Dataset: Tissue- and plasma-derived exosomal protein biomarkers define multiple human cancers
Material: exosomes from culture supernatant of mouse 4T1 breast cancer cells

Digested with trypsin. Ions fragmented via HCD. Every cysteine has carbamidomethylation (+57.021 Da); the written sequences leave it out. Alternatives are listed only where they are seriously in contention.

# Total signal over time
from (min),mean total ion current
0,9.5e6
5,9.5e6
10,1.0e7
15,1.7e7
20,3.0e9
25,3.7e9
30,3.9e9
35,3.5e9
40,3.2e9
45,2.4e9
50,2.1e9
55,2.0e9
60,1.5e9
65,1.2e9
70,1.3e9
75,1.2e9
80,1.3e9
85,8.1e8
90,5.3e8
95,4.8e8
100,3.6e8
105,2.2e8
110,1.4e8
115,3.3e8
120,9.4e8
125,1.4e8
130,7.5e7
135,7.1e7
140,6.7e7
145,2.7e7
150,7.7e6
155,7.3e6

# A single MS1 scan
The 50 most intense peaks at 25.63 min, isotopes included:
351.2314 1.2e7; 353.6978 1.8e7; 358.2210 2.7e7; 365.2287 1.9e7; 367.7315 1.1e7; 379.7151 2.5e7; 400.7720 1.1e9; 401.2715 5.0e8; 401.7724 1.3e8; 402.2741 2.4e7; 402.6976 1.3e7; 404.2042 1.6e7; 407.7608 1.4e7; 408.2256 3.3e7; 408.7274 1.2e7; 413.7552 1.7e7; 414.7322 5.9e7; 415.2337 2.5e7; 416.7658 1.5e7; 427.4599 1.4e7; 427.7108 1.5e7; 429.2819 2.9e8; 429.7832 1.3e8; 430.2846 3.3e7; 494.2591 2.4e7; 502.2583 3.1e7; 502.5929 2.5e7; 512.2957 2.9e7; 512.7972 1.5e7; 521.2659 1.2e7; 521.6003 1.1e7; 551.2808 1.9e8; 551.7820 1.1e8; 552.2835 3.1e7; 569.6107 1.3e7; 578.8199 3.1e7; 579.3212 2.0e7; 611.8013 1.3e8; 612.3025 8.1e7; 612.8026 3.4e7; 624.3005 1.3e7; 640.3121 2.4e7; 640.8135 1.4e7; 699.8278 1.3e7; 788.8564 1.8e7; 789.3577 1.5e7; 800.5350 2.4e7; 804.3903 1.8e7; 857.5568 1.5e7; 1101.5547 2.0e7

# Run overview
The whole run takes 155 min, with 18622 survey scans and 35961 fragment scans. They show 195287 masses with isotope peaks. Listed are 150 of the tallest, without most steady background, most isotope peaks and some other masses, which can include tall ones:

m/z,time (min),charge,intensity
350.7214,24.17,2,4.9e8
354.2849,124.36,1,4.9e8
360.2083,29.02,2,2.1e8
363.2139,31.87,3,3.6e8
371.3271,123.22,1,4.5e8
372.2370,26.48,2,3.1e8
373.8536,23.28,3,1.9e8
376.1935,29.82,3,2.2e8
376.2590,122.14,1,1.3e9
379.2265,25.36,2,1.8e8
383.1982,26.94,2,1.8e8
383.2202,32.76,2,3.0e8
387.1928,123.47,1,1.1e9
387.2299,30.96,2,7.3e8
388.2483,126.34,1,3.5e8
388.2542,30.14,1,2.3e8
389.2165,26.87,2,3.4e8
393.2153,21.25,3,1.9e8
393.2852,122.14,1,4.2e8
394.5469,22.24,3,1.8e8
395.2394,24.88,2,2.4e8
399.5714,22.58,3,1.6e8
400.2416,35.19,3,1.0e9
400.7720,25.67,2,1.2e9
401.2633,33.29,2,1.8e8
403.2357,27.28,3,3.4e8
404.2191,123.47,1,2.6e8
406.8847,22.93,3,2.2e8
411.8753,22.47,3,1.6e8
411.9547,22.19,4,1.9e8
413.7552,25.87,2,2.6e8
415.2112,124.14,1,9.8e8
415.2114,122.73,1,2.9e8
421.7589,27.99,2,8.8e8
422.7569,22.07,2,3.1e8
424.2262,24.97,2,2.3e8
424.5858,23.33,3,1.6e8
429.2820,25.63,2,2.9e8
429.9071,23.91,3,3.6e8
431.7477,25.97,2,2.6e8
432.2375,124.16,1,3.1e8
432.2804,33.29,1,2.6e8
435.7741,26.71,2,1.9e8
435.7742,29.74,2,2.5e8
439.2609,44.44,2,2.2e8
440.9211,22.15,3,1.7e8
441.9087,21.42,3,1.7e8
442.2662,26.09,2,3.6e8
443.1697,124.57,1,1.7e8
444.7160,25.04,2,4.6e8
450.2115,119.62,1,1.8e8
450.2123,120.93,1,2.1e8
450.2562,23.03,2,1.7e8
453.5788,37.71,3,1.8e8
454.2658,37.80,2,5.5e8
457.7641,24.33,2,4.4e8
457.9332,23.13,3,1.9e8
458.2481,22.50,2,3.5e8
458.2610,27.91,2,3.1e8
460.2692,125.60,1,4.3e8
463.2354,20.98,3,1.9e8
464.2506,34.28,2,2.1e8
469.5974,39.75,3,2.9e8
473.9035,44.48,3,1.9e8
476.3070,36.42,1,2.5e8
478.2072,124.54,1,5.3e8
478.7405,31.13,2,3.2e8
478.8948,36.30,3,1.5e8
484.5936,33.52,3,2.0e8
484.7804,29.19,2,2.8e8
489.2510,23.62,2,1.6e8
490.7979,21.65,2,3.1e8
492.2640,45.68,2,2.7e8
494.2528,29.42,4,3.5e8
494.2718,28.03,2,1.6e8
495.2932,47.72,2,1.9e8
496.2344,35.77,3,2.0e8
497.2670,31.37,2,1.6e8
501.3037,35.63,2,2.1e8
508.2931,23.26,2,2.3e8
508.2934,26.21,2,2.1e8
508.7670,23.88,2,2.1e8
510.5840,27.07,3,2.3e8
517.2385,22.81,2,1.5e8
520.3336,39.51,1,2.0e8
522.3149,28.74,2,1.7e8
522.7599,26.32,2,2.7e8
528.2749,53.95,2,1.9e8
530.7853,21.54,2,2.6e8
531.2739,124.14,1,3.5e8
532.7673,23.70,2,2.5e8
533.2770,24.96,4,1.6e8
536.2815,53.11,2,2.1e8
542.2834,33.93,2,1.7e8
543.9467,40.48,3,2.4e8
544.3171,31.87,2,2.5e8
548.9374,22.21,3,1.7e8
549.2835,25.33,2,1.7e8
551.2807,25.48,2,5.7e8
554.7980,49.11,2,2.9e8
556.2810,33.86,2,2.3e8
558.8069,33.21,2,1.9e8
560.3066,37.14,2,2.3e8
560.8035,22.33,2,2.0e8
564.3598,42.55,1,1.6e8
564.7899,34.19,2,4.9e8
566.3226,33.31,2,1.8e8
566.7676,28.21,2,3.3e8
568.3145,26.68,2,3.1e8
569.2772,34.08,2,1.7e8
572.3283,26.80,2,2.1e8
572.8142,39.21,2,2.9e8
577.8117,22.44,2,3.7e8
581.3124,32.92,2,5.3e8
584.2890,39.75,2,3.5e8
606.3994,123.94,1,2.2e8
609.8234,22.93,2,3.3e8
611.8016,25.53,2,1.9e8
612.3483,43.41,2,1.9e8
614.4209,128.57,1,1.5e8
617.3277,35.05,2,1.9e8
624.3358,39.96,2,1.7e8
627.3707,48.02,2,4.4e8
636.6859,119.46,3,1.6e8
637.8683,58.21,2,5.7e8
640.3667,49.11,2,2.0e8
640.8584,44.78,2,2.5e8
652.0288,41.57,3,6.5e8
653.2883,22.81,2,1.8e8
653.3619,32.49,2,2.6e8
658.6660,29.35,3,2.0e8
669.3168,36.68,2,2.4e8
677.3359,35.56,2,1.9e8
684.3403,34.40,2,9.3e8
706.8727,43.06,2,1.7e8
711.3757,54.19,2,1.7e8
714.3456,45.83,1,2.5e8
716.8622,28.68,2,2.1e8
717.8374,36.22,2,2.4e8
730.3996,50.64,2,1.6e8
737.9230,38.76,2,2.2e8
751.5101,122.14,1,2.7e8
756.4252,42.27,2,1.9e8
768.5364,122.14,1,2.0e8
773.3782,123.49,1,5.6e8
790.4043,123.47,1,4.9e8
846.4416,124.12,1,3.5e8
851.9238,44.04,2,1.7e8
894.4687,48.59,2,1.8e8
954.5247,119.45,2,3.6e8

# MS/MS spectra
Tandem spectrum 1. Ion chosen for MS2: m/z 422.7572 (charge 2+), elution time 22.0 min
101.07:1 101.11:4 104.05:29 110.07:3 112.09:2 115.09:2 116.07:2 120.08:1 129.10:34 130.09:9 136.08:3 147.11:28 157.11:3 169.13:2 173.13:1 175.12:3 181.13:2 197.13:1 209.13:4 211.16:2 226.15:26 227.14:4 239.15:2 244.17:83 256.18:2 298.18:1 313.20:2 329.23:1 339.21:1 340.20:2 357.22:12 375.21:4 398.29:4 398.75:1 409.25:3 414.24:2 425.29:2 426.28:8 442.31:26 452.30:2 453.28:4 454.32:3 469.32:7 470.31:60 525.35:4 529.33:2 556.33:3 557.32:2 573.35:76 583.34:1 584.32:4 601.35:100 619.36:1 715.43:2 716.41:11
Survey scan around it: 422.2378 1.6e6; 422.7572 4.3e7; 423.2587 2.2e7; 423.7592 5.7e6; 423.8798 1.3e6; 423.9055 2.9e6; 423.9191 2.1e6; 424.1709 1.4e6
Labelled peaks: 147.11 = y1+, 244.17 = y2+, 375.21 = y3+, 256.18 = b2+, 357.22 = b3+, 470.31 = b4+, 601.35 = b5+, 129.10 = y1-H2O+, 130.09 = y1-NH3+, 226.15 = y2-H2O+, 227.14 = y2-NH3+, 239.15 = b2-NH3+, 339.21 = b3-H2O+, 340.20 = b3-NH3+, 452.30 = b4-H2O+, 453.28 = b4-NH3+, 583.34 = b5-H2O+, 584.32 = b5-NH3+, 329.23 = a3+, 442.31 = a4+, 573.35 = a5+, 414.24 = parent-NH3++, 101.11 = imm K, 104.05 = imm M, 112.09 = imm R-NH3
Likeliest peptide: RVTIMPK
Posterior probability: 0.99
Alternative assignments: nothing close

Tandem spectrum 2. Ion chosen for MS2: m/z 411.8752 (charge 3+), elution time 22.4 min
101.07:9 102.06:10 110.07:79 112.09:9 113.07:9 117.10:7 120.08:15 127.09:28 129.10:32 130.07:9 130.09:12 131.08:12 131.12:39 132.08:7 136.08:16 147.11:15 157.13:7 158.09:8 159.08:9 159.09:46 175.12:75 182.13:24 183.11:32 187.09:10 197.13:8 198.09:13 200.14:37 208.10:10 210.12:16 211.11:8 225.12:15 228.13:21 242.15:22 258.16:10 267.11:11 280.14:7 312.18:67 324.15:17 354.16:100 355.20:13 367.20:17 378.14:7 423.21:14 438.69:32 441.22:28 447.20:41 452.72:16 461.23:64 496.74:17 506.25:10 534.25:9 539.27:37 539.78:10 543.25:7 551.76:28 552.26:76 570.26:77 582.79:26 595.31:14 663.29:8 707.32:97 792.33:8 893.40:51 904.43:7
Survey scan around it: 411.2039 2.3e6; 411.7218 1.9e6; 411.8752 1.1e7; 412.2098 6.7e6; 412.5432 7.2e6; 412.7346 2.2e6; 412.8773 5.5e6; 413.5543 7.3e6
Labelled peaks: 175.12 = y1+, 312.18 = y2+, 441.22 = y3+, 570.26 = y4+, 707.32 = y5+, 354.16 = y5++, 893.40 = y6+, 447.20 = y6++, 496.74 = y7++, 242.15 = b2+, 158.09 = y1-NH3+, 423.21 = y3-H2O+, 552.26 = y4-H2O+, 438.69 = y6-NH3++, 551.76 = y8-H2O++, 225.12 = b2-NH3+, 904.43 = b7-H2O+, 452.72 = b7-H2O++, 200.14 = int(QV-CO), 228.13 = int(QV), 267.11 = int(HE), 324.15 = int(WH), 101.07 = imm Q, 102.06 = imm E, 110.07 = imm H, 112.09 = imm R-NH3, 159.09 = imm W
Likeliest peptide: IQVWHEEHR
Posterior probability: 0.99
Alternative assignments: nothing close

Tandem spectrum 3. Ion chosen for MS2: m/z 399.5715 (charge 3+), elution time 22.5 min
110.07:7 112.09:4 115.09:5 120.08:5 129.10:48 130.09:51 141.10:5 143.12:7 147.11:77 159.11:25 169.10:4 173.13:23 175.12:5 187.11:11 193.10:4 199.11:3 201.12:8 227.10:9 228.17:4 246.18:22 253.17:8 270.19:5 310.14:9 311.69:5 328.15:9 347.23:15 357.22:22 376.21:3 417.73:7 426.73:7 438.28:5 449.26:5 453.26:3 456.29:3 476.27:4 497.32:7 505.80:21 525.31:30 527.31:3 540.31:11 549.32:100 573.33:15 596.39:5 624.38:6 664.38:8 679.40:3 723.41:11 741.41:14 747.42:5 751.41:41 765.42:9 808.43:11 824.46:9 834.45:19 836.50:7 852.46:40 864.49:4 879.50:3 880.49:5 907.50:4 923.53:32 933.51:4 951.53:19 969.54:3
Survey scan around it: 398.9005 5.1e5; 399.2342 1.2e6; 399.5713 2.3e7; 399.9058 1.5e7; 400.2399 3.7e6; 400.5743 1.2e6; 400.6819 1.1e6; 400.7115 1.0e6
Labelled peaks: 147.11 = y1+, 246.18 = y2+, 347.23 = y3+, 476.27 = y4+, 573.33 = y5+, 741.41 = y7+, 449.26 = y8++, 505.80 = y9++, 549.32 = y10++, 187.11 = b2+, 456.29 = b4+, 624.38 = b6+, 951.53 = b9+, 129.10 = y1-H2O+, 130.09 = y1-NH3+, 228.17 = y2-H2O+, 879.50 = y8-H2O+, 880.49 = y8-NH3+, 540.31 = y10-H2O++, 169.10 = b2-H2O+, 438.28 = b4-H2O+, 933.51 = b9-H2O+, 159.11 = a2+, 596.39 = a6+, 923.53 = a9+, 173.13 = int(SI-CO), 199.11 = int(PE-CO), 201.12 = int(SI), 227.10 = int(PE), 270.19 = int(IR), 310.14 = int(PET-H2O), 328.15 = int(PET), 357.22 = int(SIR), 112.09 = imm R-NH3
Likeliest peptide: VSIRPAPETVK
Posterior probability: 0.99
Alternative assignments: nothing close

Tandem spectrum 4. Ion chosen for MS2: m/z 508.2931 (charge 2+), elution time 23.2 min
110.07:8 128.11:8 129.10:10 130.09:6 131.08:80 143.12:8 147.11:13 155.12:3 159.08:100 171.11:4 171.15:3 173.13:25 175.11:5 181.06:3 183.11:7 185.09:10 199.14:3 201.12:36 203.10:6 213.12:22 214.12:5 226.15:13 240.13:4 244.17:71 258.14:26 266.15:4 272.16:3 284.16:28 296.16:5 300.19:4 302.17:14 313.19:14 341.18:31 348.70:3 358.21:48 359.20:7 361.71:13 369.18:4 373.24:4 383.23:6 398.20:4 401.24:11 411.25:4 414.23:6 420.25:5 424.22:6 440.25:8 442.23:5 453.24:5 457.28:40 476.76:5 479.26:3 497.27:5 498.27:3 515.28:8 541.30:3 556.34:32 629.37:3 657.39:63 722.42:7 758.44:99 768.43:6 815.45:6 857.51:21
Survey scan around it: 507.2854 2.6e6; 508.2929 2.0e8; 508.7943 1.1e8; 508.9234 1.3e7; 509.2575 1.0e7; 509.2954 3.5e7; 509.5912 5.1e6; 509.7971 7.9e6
Labelled peaks: 147.11 = y1+, 244.17 = y2+, 358.21 = y3+, 457.28 = y4+, 556.34 = y5+, 657.39 = y6+, 758.44 = y7+, 857.51 = y8+, 159.08 = b2+, 258.14 = b3+, 129.10 = y1-H2O+, 130.09 = y1-NH3+, 226.15 = y2-H2O+, 440.25 = y4-NH3+, 420.25 = y8-H2O++, 240.13 = b3-H2O+, 341.18 = b4-H2O+, 442.23 = b5-H2O+, 541.30 = b6-H2O+, 131.08 = a2+, 143.12 = int(AV-CO), 171.11 = int(AV), 171.15 = int(VV-CO), 173.13 = int(VT-CO), 175.11 = int(TT-CO), 183.11 = int(VT-H2O), 185.09 = int(TT-H2O), 199.14 = int(VV), 201.12 = int(VT), 203.10 = int(TT), 214.12 = int(VN), 272.16 = int(AVT), 284.16 = int(VTT-H2O), 300.19 = int(TVV), 302.17 = int(VTT), 313.19 = int(VVN), 401.24 = int(VTTV), 414.23 = int(TVVN)
Likeliest peptide: SAVTTVVNPK
Posterior probability: 0.99
Alternative assignments: nothing close

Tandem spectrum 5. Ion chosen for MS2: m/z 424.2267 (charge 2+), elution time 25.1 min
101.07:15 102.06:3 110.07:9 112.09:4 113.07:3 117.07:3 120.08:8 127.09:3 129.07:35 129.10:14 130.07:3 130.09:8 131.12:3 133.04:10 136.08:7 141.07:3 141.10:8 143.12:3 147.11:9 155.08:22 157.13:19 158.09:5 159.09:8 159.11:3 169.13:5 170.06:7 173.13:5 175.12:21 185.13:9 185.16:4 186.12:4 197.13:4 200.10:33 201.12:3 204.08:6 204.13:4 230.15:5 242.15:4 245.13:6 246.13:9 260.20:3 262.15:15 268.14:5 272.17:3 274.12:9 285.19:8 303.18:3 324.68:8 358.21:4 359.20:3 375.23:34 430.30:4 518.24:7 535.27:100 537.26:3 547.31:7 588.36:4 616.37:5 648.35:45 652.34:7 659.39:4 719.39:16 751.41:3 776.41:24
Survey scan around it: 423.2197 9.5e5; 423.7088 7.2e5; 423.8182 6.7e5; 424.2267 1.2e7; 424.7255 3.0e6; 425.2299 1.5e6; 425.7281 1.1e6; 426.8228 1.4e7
Labelled peaks: 175.12 = y1+, 262.15 = y2+, 375.23 = y3+, 535.27 = y4+, 268.14 = y4++, 648.35 = y5+, 324.68 = y5++, 719.39 = y6+, 776.41 = y7+, 129.07 = b2+, 200.10 = b3+, 158.09 = y1-NH3+, 245.13 = y2-NH3+, 358.21 = y3-NH3+, 518.24 = y4-NH3+, 101.07 = a2+, 157.13 = int(AL-CO), 173.13 = int(LS-CO), 185.13 = int(AL), 201.12 = int(LS), 242.15 = int(GAL), 246.13 = int(LC-CO), 274.12 = int(LC), 112.09 = imm R-NH3, 133.04 = imm C(cam)
Likeliest peptide: AGALCLSR
Posterior probability: 0.99
Alternative assignments: nothing close

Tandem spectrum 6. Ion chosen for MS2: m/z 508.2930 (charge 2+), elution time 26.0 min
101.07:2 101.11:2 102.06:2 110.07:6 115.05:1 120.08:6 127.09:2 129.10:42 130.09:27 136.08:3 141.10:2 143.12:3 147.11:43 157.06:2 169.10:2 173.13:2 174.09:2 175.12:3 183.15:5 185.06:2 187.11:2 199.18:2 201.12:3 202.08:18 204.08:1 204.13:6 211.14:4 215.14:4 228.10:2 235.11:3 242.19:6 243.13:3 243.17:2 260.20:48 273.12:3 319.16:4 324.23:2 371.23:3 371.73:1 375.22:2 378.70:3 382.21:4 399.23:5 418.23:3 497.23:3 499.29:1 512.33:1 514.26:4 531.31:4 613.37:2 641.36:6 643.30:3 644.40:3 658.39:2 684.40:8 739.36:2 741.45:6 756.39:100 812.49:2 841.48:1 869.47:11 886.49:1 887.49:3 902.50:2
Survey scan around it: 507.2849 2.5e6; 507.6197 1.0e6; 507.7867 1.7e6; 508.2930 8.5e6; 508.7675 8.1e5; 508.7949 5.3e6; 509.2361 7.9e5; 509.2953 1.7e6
Labelled peaks: 147.11 = y1+, 260.20 = y2+, 375.22 = y3+, 902.50 = y7+, 243.13 = b2+, 399.23 = b3+, 641.36 = b5+, 756.39 = b6+, 378.70 = b6++, 869.47 = b7+, 129.10 = y1-H2O+, 130.09 = y1-NH3+, 242.19 = y2-H2O+, 243.17 = y2-NH3+, 382.21 = b3-NH3+, 739.36 = b6-NH3+, 215.14 = a2+, 613.37 = a5+, 841.48 = a7+, 499.29 = parent-H2O++, 514.26 = int(RLED), 101.11 = imm K, 102.06 = imm E
Likeliest peptide: LERLEDLK
Posterior probability: 0.85
Alternative assignments: IERLEDLK, 0.15

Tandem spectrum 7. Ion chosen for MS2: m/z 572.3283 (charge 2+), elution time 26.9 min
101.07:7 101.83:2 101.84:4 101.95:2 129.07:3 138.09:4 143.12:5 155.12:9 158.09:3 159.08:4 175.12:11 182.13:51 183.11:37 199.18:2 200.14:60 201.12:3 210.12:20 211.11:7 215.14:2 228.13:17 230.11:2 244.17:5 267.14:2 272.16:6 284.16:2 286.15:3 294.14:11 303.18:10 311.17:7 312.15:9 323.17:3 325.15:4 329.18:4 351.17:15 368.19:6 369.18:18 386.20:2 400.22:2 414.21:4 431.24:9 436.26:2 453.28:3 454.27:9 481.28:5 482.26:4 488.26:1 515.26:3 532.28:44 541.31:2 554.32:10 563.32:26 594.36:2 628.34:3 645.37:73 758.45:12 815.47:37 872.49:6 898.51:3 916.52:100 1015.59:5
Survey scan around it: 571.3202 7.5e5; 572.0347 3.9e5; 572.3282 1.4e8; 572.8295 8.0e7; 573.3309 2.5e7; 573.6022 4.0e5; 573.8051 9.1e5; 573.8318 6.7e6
Labelled peaks: 175.12 = y1+, 303.18 = y3+, 431.24 = y4+, 532.28 = y5+, 645.37 = y6+, 758.45 = y7+, 815.47 = y8+, 916.52 = y9+, 1015.59 = y10+, 228.13 = b2+, 329.18 = b3+, 386.20 = b4+, 158.09 = y1-NH3+, 286.15 = y3-NH3+, 414.21 = y4-NH3+, 515.26 = y5-NH3+, 628.34 = y6-NH3+, 210.12 = b2-H2O+, 211.11 = b2-NH3+, 311.17 = b3-H2O+, 312.15 = b3-NH3+, 368.19 = b4-H2O+, 369.18 = b4-NH3+, 481.28 = b5-H2O+, 482.26 = b5-NH3+, 594.36 = b6-H2O+, 101.07 = a1+, 200.14 = a2+, 563.32 = parent-H2O++, 129.07 = int(GA), 159.08 = int(TG), 183.11 = int(VT-H2O), 201.12 = int(VT), 215.14 = int(IT), 230.11 = int(TQ), 272.16 = int(TGI), 400.22 = int(ITQG)
Likeliest peptide: QVTGIITQGAR
Posterior probability: 0.99
Alternative assignments: nothing close

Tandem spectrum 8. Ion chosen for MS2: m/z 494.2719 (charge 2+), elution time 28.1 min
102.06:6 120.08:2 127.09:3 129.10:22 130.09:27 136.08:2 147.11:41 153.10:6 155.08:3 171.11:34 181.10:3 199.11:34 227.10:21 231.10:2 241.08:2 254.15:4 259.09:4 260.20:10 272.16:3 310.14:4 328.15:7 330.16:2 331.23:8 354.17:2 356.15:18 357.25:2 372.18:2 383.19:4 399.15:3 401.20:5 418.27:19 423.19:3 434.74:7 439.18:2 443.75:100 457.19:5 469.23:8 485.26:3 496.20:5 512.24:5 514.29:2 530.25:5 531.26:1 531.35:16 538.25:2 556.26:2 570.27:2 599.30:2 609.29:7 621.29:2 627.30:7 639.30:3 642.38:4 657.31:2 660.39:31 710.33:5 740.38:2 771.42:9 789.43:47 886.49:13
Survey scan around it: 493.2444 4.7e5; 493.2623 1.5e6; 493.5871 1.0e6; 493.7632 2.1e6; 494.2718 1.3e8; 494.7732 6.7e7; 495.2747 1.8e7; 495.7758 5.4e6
Labelled peaks: 147.11 = y1+, 260.20 = y2+, 331.23 = y3+, 418.27 = y4+, 531.35 = y5+, 660.39 = y6+, 789.43 = y7+, 886.49 = y8+, 443.75 = y8++, 199.11 = b2+, 328.15 = b3+, 457.19 = b4+, 570.27 = b5+, 657.31 = b6+, 129.10 = y1-H2O+, 130.09 = y1-NH3+, 642.38 = y6-H2O+, 771.42 = y7-H2O+, 434.74 = y8-H2O++, 181.10 = b2-H2O+, 310.14 = b3-H2O+, 439.18 = b4-H2O+, 639.30 = b6-H2O+, 710.33 = b7-H2O+, 171.11 = a2+, 485.26 = parent-H2O++, 227.10 = int(PE), 231.10 = int(EE-CO), 241.08 = int(EE-H2O), 254.15 = int(LSA-H2O), 259.09 = int(EE), 272.16 = int(LSA), 330.16 = int(ELS), 354.17 = int(EEL-H2O), 356.15 = int(PEE), 372.18 = int(EEL), 401.20 = int(ELSA), 469.23 = int(PEEL), 556.26 = int(PEELS), 627.30 = int(PEELSA), 102.06 = imm E
Likeliest peptide: TPEELSAIK
Posterior probability: 0.99
Alternative assignments: nothing close

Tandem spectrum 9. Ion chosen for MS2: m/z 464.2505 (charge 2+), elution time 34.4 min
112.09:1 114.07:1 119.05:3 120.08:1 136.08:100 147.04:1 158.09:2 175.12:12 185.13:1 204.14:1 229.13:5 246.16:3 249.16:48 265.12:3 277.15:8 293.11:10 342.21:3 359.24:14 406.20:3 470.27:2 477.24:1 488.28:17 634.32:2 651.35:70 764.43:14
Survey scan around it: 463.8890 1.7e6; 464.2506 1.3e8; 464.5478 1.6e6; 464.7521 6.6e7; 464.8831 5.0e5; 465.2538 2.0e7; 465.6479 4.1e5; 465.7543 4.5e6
Labelled peaks: 175.12 = y1+, 246.16 = y2+, 359.24 = y3+, 488.28 = y4+, 651.35 = y5+, 764.43 = y6+, 277.15 = b2+, 158.09 = y1-NH3+, 229.13 = y2-NH3+, 342.21 = y3-NH3+, 470.27 = y4-H2O+, 634.32 = y5-NH3+, 249.16 = a2+, 185.13 = int(IA), 265.12 = int(YE-CO), 293.11 = int(YE), 406.20 = int(LYE), 477.24 = int(YEIA), 112.09 = imm R-NH3, 136.08 = imm Y
Likeliest peptide: YLYEIAR
Posterior probability: 0.99
Alternative assignments: nothing close

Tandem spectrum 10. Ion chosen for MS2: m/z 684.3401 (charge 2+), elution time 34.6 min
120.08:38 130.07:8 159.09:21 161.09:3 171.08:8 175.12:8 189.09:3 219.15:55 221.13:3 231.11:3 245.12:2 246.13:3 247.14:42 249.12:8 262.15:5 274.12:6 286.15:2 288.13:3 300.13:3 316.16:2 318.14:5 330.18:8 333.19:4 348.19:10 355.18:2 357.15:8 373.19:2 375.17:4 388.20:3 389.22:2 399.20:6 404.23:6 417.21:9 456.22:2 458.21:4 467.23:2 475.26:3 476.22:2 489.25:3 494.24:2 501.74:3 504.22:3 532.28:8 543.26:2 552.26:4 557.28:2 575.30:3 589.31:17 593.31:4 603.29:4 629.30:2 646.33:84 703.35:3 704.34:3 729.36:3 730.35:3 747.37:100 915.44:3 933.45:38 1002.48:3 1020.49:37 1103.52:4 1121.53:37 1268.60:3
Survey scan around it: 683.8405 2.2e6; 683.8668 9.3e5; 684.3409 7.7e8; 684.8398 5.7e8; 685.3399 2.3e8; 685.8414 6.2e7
Labelled peaks: 175.12 = y1+, 262.15 = y2+, 333.19 = y3+, 404.23 = y4+, 475.26 = y5+, 532.28 = y6+, 589.31 = y7+, 646.33 = y8+, 747.37 = y9+, 933.45 = y10+, 467.23 = y10++, 1020.49 = y11+, 1121.53 = y12+, 1268.60 = y13+, 247.14 = b2+, 348.19 = b3+, 245.12 = y2-NH3+, 316.16 = y3-NH3+, 286.15 = y7-H2O++, 629.30 = y8-NH3+, 729.36 = y9-H2O+, 730.35 = y9-NH3+, 915.44 = y10-H2O+, 1002.48 = y11-H2O+, 501.74 = y11-H2O++, 1103.52 = y12-H2O+, 552.26 = y12-H2O++, 330.18 = b3-H2O+, 417.21 = b4-H2O+, 603.29 = b5-H2O+, 704.34 = b6-H2O+, 219.15 = a2+, 161.09 = int(TS-CO), 171.08 = int(TS-H2O), 189.09 = int(TS), 221.13 = int(FT-CO), 231.11 = int(FT-H2O), 246.13 = int(SW-CO), 249.12 = int(FT), 274.12 = int(SW), 288.13 = int(WT), 357.15 = int(TSW-H2O), 375.17 = int(TSW), 476.22 = int(TSWT), 120.08 = imm F, 159.09 = imm W
Likeliest peptide: VFTSWTGGGAAASR
Posterior probability: 0.99
Alternative assignments: nothing close

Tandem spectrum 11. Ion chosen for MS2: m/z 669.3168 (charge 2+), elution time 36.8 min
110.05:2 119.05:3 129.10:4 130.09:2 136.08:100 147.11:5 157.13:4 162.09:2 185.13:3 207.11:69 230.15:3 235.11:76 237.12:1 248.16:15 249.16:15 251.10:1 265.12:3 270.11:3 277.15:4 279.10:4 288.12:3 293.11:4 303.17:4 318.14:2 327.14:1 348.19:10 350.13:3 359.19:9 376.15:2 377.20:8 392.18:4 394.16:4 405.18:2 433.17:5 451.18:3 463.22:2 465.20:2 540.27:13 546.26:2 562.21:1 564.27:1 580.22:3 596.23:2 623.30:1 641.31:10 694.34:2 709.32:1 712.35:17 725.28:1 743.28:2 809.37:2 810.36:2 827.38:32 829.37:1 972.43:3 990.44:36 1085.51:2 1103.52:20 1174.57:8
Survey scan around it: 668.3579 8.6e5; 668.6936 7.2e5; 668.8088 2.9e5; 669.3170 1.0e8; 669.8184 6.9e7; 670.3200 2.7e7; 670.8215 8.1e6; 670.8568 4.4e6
Labelled peaks: 147.11 = y1+, 248.16 = y2+, 377.20 = y3+, 540.27 = y4+, 641.31 = y5+, 712.35 = y6+, 827.38 = y7+, 990.44 = y8+, 1103.52 = y9+, 1174.57 = y10+, 235.11 = b2+, 348.19 = b3+, 129.10 = y1-H2O+, 130.09 = y1-NH3+, 230.15 = y2-H2O+, 359.19 = y3-H2O+, 623.30 = y5-H2O+, 694.34 = y6-H2O+, 809.37 = y7-H2O+, 972.43 = y8-H2O+, 1085.51 = y9-H2O+, 207.11 = a2+, 157.13 = int(AL-CO), 185.13 = int(AL), 237.12 = int(TY-CO), 249.16 = int(LY-CO), 251.10 = int(YD-CO), 265.12 = int(TY), 270.11 = int(DAT-H2O), 277.15 = int(LY), 279.10 = int(YD), 288.12 = int(DAT), 293.11 = int(YE), 350.13 = int(YDA), 376.15 = int(TYE-H2O), 392.18 = int(LYD), 394.16 = int(TYE), 451.18 = int(YDAT), 463.22 = int(ALYD), 465.20 = int(ATYE), 136.08 = imm Y
Likeliest peptide: YALYDATYETK
Posterior probability: 0.99
Alternative assignments: nothing close

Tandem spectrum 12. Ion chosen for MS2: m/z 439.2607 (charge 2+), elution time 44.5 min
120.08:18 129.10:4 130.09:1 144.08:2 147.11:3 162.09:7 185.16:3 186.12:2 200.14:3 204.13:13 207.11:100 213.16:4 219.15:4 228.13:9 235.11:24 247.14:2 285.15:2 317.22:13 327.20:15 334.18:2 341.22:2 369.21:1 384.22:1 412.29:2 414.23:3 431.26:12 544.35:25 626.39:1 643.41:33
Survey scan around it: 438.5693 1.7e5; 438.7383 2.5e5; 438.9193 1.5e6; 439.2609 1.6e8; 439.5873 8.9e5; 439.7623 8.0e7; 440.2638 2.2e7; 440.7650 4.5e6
Labelled peaks: 147.11 = y1+, 204.13 = y2+, 317.22 = y3+, 431.26 = y4+, 544.35 = y5+, 643.41 = y6+, 235.11 = b2+, 334.18 = b3+, 129.10 = y1-H2O+, 130.09 = y1-NH3+, 186.12 = y2-H2O+, 414.23 = y4-NH3+, 626.39 = y6-NH3+, 207.11 = a2+, 185.16 = int(VL-CO), 200.14 = int(LN-CO), 213.16 = int(VL), 219.15 = int(FV-CO), 228.13 = int(LN), 247.14 = int(FV), 285.15 = int(NLG), 327.20 = int(VLN), 341.22 = int(LNL), 120.08 = imm F
Likeliest peptide: SFVLNLGK
Posterior probability: 0.99
Alternative assignments: nothing close

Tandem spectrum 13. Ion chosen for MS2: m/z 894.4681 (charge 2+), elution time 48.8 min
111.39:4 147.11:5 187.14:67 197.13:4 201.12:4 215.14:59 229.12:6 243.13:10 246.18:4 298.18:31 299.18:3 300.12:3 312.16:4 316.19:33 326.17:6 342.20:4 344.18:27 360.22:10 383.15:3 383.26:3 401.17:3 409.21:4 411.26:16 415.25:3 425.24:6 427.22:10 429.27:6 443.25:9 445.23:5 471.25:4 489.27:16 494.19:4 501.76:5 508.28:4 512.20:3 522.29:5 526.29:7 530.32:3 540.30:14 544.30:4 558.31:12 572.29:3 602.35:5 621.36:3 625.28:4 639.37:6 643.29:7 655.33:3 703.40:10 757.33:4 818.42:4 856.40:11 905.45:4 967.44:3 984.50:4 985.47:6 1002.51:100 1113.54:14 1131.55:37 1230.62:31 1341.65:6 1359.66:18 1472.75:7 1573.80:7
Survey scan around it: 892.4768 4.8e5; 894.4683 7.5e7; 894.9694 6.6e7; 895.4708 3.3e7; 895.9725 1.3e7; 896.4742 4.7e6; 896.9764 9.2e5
Labelled peaks: 147.11 = y1+, 246.18 = y2+, 360.22 = y3+, 489.27 = y4+, 602.35 = y5+, 703.40 = y6+, 818.42 = y7+, 905.45 = y8+, 1002.51 = y9+, 501.76 = y9++, 1131.55 = y10+, 1230.62 = y11+, 1359.66 = y12+, 1472.75 = y13+, 1573.80 = y14+, 215.14 = b2+, 316.19 = b3+, 429.27 = b4+, 558.31 = b5+, 471.25 = y4-H2O+, 984.50 = y9-H2O+, 1113.54 = y10-H2O+, 1341.65 = y12-H2O+, 197.13 = b2-H2O+, 298.18 = b3-H2O+, 411.26 = b4-H2O+, 540.30 = b5-H2O+, 639.37 = b6-H2O+, 187.14 = a2+, 530.32 = a5+, 201.12 = int(EV-CO), 229.12 = int(EV), 243.13 = int(LE), 300.12 = int(PSD), 326.17 = int(VEP), 342.20 = int(LEV), 344.18 = int(TLE), 401.17 = int(PSDT), 443.25 = int(TLEV), 643.29 = int(PSDTIE)
Likeliest peptide: TITLEVEPSDTIENVK
Posterior probability: 0.99
Alternative assignments: nothing close

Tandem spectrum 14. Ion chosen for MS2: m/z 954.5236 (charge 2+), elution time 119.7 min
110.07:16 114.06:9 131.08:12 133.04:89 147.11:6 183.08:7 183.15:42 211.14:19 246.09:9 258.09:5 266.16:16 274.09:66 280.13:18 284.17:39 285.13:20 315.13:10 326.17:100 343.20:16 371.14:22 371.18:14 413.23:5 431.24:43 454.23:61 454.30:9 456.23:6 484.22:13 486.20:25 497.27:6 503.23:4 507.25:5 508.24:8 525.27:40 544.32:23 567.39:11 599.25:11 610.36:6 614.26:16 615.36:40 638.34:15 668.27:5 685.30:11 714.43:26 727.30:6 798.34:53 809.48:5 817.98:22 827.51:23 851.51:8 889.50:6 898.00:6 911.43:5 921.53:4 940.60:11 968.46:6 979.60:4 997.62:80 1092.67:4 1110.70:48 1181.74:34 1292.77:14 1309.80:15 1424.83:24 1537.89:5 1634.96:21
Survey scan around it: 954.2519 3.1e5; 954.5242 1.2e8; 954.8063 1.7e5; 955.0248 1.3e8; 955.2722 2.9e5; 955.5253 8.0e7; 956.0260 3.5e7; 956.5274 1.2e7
Labelled peaks: 147.11 = y1+, 284.17 = y2+, 431.24 = y3+, 544.32 = y4+, 615.36 = y5+, 714.43 = y6+, 827.51 = y7+, 940.60 = y8+, 997.62 = y9+, 1110.70 = y10+, 1181.74 = y11+, 1309.80 = y12+, 1424.83 = y13+, 1537.89 = y14+, 1634.96 = y15+, 817.98 = y15++, 898.00 = y16++, 114.06 = b1+, 274.09 = b2+, 371.14 = b3+, 484.22 = b4+, 599.25 = b5+, 727.30 = b6+, 798.34 = b7+, 911.43 = b8+, 968.46 = b9+, 266.16 = y2-H2O+, 413.23 = y3-H2O+, 1292.77 = y12-NH3+, 809.48 = y15-NH3++, 889.50 = y16-NH3++, 246.09 = a2+, 456.23 = a4+, 183.15 = int(PL-CO), 211.14 = int(PL), 258.09 = int(CP), 285.13 = int(FH), 315.13 = int(DQA), 326.17 = int(PLD), 371.18 = int(CPL), 454.23 = int(PLDQ), 486.20 = int(CPLD), 525.27 = int(PLDQA), 110.07 = imm H, 133.04 = imm C(cam)
Likeliest peptide: [Acetyl]-ACPLDQAIGLLVAIFHK
Posterior probability: 0.99
Alternative assignments: nothing close

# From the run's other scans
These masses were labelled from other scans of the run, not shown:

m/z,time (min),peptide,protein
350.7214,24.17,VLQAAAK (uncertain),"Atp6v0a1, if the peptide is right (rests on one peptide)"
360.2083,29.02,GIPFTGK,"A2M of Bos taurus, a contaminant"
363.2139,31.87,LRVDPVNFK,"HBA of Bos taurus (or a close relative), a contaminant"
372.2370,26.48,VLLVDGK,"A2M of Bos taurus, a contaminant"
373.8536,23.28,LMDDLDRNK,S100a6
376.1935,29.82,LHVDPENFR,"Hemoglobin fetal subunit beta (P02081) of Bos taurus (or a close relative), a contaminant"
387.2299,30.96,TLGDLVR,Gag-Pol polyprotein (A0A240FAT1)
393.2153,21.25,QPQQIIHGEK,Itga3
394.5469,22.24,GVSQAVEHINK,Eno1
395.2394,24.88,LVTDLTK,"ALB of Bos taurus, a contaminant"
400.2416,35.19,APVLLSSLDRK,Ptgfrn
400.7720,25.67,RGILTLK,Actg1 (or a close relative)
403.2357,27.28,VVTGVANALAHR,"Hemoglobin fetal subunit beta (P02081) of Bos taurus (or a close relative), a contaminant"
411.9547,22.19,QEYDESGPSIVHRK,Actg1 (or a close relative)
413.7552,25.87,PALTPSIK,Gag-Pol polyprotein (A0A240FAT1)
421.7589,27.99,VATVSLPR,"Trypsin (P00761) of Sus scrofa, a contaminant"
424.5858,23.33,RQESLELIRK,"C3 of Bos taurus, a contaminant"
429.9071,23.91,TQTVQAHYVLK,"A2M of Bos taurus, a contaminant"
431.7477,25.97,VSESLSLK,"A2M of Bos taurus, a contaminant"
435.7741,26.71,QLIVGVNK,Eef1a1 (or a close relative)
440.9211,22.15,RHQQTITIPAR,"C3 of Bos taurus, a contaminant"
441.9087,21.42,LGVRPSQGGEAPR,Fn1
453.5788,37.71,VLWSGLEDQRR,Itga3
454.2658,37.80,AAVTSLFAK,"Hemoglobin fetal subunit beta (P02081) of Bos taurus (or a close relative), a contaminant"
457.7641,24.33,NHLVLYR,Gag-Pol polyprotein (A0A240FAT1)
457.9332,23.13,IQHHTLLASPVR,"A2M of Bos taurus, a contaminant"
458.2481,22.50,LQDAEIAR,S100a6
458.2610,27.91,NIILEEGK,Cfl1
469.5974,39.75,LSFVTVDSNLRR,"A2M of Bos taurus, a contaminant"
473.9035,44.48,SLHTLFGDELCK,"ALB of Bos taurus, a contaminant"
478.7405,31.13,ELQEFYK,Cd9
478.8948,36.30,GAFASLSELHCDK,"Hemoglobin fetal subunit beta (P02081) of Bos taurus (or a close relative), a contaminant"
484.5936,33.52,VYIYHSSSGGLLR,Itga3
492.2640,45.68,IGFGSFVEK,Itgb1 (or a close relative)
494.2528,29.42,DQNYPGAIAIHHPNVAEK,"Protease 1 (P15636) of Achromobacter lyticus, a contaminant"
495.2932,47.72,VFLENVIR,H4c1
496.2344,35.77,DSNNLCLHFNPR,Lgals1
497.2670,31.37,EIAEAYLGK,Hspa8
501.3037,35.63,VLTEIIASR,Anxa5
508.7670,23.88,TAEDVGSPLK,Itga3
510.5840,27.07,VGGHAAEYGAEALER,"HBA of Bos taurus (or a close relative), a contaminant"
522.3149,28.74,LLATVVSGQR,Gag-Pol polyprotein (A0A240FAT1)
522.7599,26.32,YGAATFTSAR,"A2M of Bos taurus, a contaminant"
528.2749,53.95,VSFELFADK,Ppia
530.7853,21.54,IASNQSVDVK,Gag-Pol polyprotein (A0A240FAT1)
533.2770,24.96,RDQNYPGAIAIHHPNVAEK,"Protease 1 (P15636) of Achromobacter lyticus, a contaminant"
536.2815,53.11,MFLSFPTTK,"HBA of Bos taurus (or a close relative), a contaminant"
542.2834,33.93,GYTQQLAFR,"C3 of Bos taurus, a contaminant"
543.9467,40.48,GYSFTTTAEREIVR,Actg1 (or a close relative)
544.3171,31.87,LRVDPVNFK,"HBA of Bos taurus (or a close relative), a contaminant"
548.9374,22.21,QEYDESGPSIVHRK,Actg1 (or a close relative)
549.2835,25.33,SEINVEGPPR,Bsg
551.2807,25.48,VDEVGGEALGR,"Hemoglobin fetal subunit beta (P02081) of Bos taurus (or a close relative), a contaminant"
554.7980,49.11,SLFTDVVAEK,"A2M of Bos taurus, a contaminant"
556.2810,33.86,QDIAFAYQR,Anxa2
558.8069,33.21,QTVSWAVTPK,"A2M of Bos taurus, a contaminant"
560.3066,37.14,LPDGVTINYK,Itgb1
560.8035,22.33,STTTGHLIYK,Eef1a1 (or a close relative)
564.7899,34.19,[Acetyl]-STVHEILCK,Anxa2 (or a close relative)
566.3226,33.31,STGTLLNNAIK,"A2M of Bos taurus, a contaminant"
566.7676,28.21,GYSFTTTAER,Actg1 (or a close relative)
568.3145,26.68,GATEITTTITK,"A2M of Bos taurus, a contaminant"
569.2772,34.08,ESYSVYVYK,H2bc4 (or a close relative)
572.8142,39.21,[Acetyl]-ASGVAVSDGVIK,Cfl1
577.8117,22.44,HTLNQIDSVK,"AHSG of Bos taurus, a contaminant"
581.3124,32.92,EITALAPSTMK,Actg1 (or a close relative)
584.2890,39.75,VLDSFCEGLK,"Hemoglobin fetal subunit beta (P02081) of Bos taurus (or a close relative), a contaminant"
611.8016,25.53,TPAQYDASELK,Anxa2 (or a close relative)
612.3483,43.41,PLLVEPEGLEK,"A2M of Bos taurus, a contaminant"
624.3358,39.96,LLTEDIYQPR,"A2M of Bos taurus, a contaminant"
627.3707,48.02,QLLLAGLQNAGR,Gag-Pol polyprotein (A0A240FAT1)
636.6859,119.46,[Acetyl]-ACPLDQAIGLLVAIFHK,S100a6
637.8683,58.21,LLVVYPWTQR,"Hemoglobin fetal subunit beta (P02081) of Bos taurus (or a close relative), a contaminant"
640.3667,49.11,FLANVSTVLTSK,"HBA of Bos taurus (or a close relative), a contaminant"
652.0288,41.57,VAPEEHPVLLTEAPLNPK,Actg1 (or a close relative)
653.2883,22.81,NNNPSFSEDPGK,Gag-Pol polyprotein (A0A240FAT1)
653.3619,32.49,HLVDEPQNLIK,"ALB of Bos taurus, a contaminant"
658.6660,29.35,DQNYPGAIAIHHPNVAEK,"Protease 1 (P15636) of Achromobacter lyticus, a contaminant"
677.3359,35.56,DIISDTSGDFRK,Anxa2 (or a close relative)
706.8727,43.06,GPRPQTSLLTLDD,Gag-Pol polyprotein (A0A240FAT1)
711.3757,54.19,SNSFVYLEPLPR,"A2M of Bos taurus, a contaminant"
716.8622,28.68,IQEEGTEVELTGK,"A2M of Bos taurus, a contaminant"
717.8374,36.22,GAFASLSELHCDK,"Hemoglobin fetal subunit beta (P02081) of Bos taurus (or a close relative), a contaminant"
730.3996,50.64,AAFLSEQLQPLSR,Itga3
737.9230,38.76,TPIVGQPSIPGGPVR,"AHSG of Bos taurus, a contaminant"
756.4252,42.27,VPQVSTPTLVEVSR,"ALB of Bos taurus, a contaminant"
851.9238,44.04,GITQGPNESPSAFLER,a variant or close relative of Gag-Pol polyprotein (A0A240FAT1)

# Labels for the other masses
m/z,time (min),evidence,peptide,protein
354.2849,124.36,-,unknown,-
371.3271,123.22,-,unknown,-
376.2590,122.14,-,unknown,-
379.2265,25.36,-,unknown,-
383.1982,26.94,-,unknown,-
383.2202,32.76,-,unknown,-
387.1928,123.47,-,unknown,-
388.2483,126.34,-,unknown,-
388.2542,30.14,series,"probably a PEG-type polymer or detergent, one of a series 44.026 Da apart in neutral mass",-
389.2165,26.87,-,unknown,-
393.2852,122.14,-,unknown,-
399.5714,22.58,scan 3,VSIRPAPETVK,"C3 of Bos taurus, a contaminant"
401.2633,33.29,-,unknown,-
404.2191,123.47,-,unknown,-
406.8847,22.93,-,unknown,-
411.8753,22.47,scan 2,IQVWHEEHR,Msn
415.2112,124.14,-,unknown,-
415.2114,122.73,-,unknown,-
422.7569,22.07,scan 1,RVTIMPK,H3-3a (or a close relative)
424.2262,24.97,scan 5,AGALCLSR,"A2M of Bos taurus, a contaminant"
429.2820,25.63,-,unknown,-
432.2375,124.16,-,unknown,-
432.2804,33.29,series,"probably a PEG-type polymer or detergent, one of a series 44.026 Da apart in neutral mass",-
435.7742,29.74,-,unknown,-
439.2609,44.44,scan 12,SFVLNLGK,Lgals1
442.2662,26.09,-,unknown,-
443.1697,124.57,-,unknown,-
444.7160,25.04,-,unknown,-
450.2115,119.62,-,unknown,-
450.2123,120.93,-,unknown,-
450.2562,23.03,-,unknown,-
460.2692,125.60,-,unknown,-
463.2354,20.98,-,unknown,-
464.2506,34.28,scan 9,YLYEIAR,"ALB of Bos taurus, a contaminant"
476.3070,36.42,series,"probably a PEG-type polymer or detergent, one of a series 44.026 Da apart in neutral mass",-
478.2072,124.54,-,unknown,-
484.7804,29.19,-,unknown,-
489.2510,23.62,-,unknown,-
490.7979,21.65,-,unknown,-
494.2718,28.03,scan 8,TPEELSAIK,Anxa5
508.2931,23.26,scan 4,SAVTTVVNPK,Itgb1
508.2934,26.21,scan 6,LERLEDLK,Gag-Pol polyprotein (A0A240FAT1)
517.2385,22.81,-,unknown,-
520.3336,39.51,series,"probably a PEG-type polymer or detergent, one of a series 44.026 Da apart in neutral mass",-
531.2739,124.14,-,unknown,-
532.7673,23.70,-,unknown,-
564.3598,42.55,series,"probably a PEG-type polymer or detergent, one of a series 44.026 Da apart in neutral mass",-
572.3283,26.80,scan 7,QVTGIITQGAR,Mfge8
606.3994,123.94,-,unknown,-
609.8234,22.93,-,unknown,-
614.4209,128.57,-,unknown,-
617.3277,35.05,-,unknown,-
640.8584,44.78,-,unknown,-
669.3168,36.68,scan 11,YALYDATYETK,Cfl1 (or a close relative)
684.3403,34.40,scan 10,VFTSWTGGGAAASR,"Protease 1 (P15636) of Achromobacter lyticus, a contaminant"
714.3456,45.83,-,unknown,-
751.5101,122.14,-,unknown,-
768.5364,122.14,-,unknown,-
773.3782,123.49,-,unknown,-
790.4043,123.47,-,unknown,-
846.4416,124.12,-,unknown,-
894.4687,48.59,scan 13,TITLEVEPSDTIENVK,Ubc (or a close relative)
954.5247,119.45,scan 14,[Acetyl]-ACPLDQAIGLLVAIFHK,S100a6

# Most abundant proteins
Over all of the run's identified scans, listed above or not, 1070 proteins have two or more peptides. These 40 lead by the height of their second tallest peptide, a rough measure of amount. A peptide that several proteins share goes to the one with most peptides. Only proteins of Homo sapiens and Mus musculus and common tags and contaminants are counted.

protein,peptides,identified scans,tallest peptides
"Actin, cytoplasmic 2 (Actg1, P63260)",56,431,1.2e9 8.5e8 6.5e8
"Hemoglobin fetal subunit beta (P02081, Bos taurus), a common contaminant",33,512,5.7e8 5.7e8 5.5e8
Gag-Pol polyprotein (A0A240FAT1),67,265,7.3e8 4.4e8 4.4e8
"Protease 1 (P15636, Achromobacter lyticus), a common contaminant",35,241,9.3e8 3.5e8 1.6e8
"Protein S100-A6 (S100a6, P14069)",10,122,3.6e8 3.5e8 1.9e8
"Alpha-2-macroglobulin (A2M, Q7SIH1, Bos taurus), a common contaminant",125,997,3.6e8 3.1e8 3.1e8
"Cofilin-1 (Cfl1, P18760)",16,115,3.1e8 2.9e8 2.4e8
"Histone H3.3 (H3-3a, P84244) (or a close relative)",12,29,3.1e8 2.8e8 1.9e8
"Albumin (ALB, P02769, Bos taurus), a common contaminant",51,400,2.7e8 2.6e8 2.5e8
"Integrin beta-1 (Itgb1, P09055)",39,246,2.7e8 2.3e8 2.3e8
"Annexin A2 (Anxa2, P07356)",33,185,4.9e8 2.3e8 2.1e8
"Hemoglobin subunit alpha (HBA, P01966, Bos taurus), a common contaminant",24,156,3.6e8 2.3e8 2.1e8
"Alpha-2-HS-glycoprotein (AHSG, P12763, Bos taurus), a common contaminant",16,507,3.7e8 2.2e8 1.4e8
"Histone H2A type 1-B (H2ac4, C0HKE1) (or a close relative)",14,158,6.7e8 2.1e8 1.9e8
"Integrin alpha-3 (Itga3, Q62470)",39,145,2.1e8 2.0e8 1.9e8
"Elongation factor 1-alpha 1 (Eef1a1, P10126) (or a close relative)",26,143,2.5e8 2.0e8 1.9e8
"Galectin-1 (Lgals1, P16045)",11,46,2.2e8 2.0e8 1.4e8
"Polyubiquitin-C (Ubc, P0CG50) (or a close relative)",11,45,3.2e8 1.9e8 1.8e8
"Complement C3 (C3, Q2UVX4, Bos taurus), a common contaminant",99,556,1.7e8 1.7e8 1.6e8
"Histone H2B type 1-C/E/G (H2bc4, Q6ZWY9) (or a close relative)",9,28,6.3e8 1.7e8 5.5e7
"Heat shock cognate 71 kDa protein (Hspa8, P63017)",35,172,1.6e8 1.6e8 1.5e8
"Moesin (Msn, P26041)",44,140,1.6e8 1.6e8 1.5e8
"Annexin A5 (Anxa5, P48036)",30,125,2.1e8 1.6e8 1.2e8
"Alpha-enolase (Eno1, P17182)",29,114,1.8e8 1.5e8 1.2e8
"Guanine nucleotide-binding protein G(I)/G(S)/G(T) subunit beta-1 (Gnb1, P62874)",14,49,1.8e8 1.5e8 8.2e7
"Peptidyl-prolyl cis-trans isomerase A (Ppia, P17742)",12,55,1.9e8 1.4e8 9.4e7
"Lactadherin (Mfge8, P21956)",26,107,2.1e8 1.3e8 1.2e8
"Basigin (Bsg, P18572)",8,45,1.7e8 1.2e8 7.4e7
"Fibronectin (Fn1, P11276)",99,293,1.7e8 1.1e8 1.0e8
"Alpha-1-antiproteinase (SERPINA1, P34955, Bos taurus), a common contaminant",23,145,1.3e8 1.1e8 8.7e7
"Annexin A1 (Anxa1, P10107)",28,133,1.1e8 1.1e8 9.5e7
"Glyceraldehyde-3-phosphate dehydrogenase (Gapdh, P16858)",20,78,1.1e8 1.1e8 9.7e7
"Envelope glycoprotein (env, Q60589)",19,58,1.2e8 1.1e8 7.8e7
"Calmodulin-1 (Calm1, P0DP26)",7,20,1.1e8 1.1e8 9.6e7
"14-3-3 protein epsilon (Ywhae, P62259)",14,44,9.4e7 9.4e7 6.2e7
"Heat shock protein HSP 90-beta (Hsp90ab1, P11499)",35,122,1.1e8 9.2e7 8.8e7
"Histone H4 (H4c1, P62806)",13,52,1.9e8 9.2e7 9.2e7
"Trypsin (P00761, Sus scrofa), a common contaminant",5,72,8.8e8 8.6e7 6.7e7
"14-3-3 protein zeta/delta (Ywhaz, P63101)",14,74,8.6e7 8.4e7 7.1e7
"Amino acid transporter heavy chain SLC3A2 (Slc3a2, P10852)",16,57,9.3e7 8.1e7 5.7e7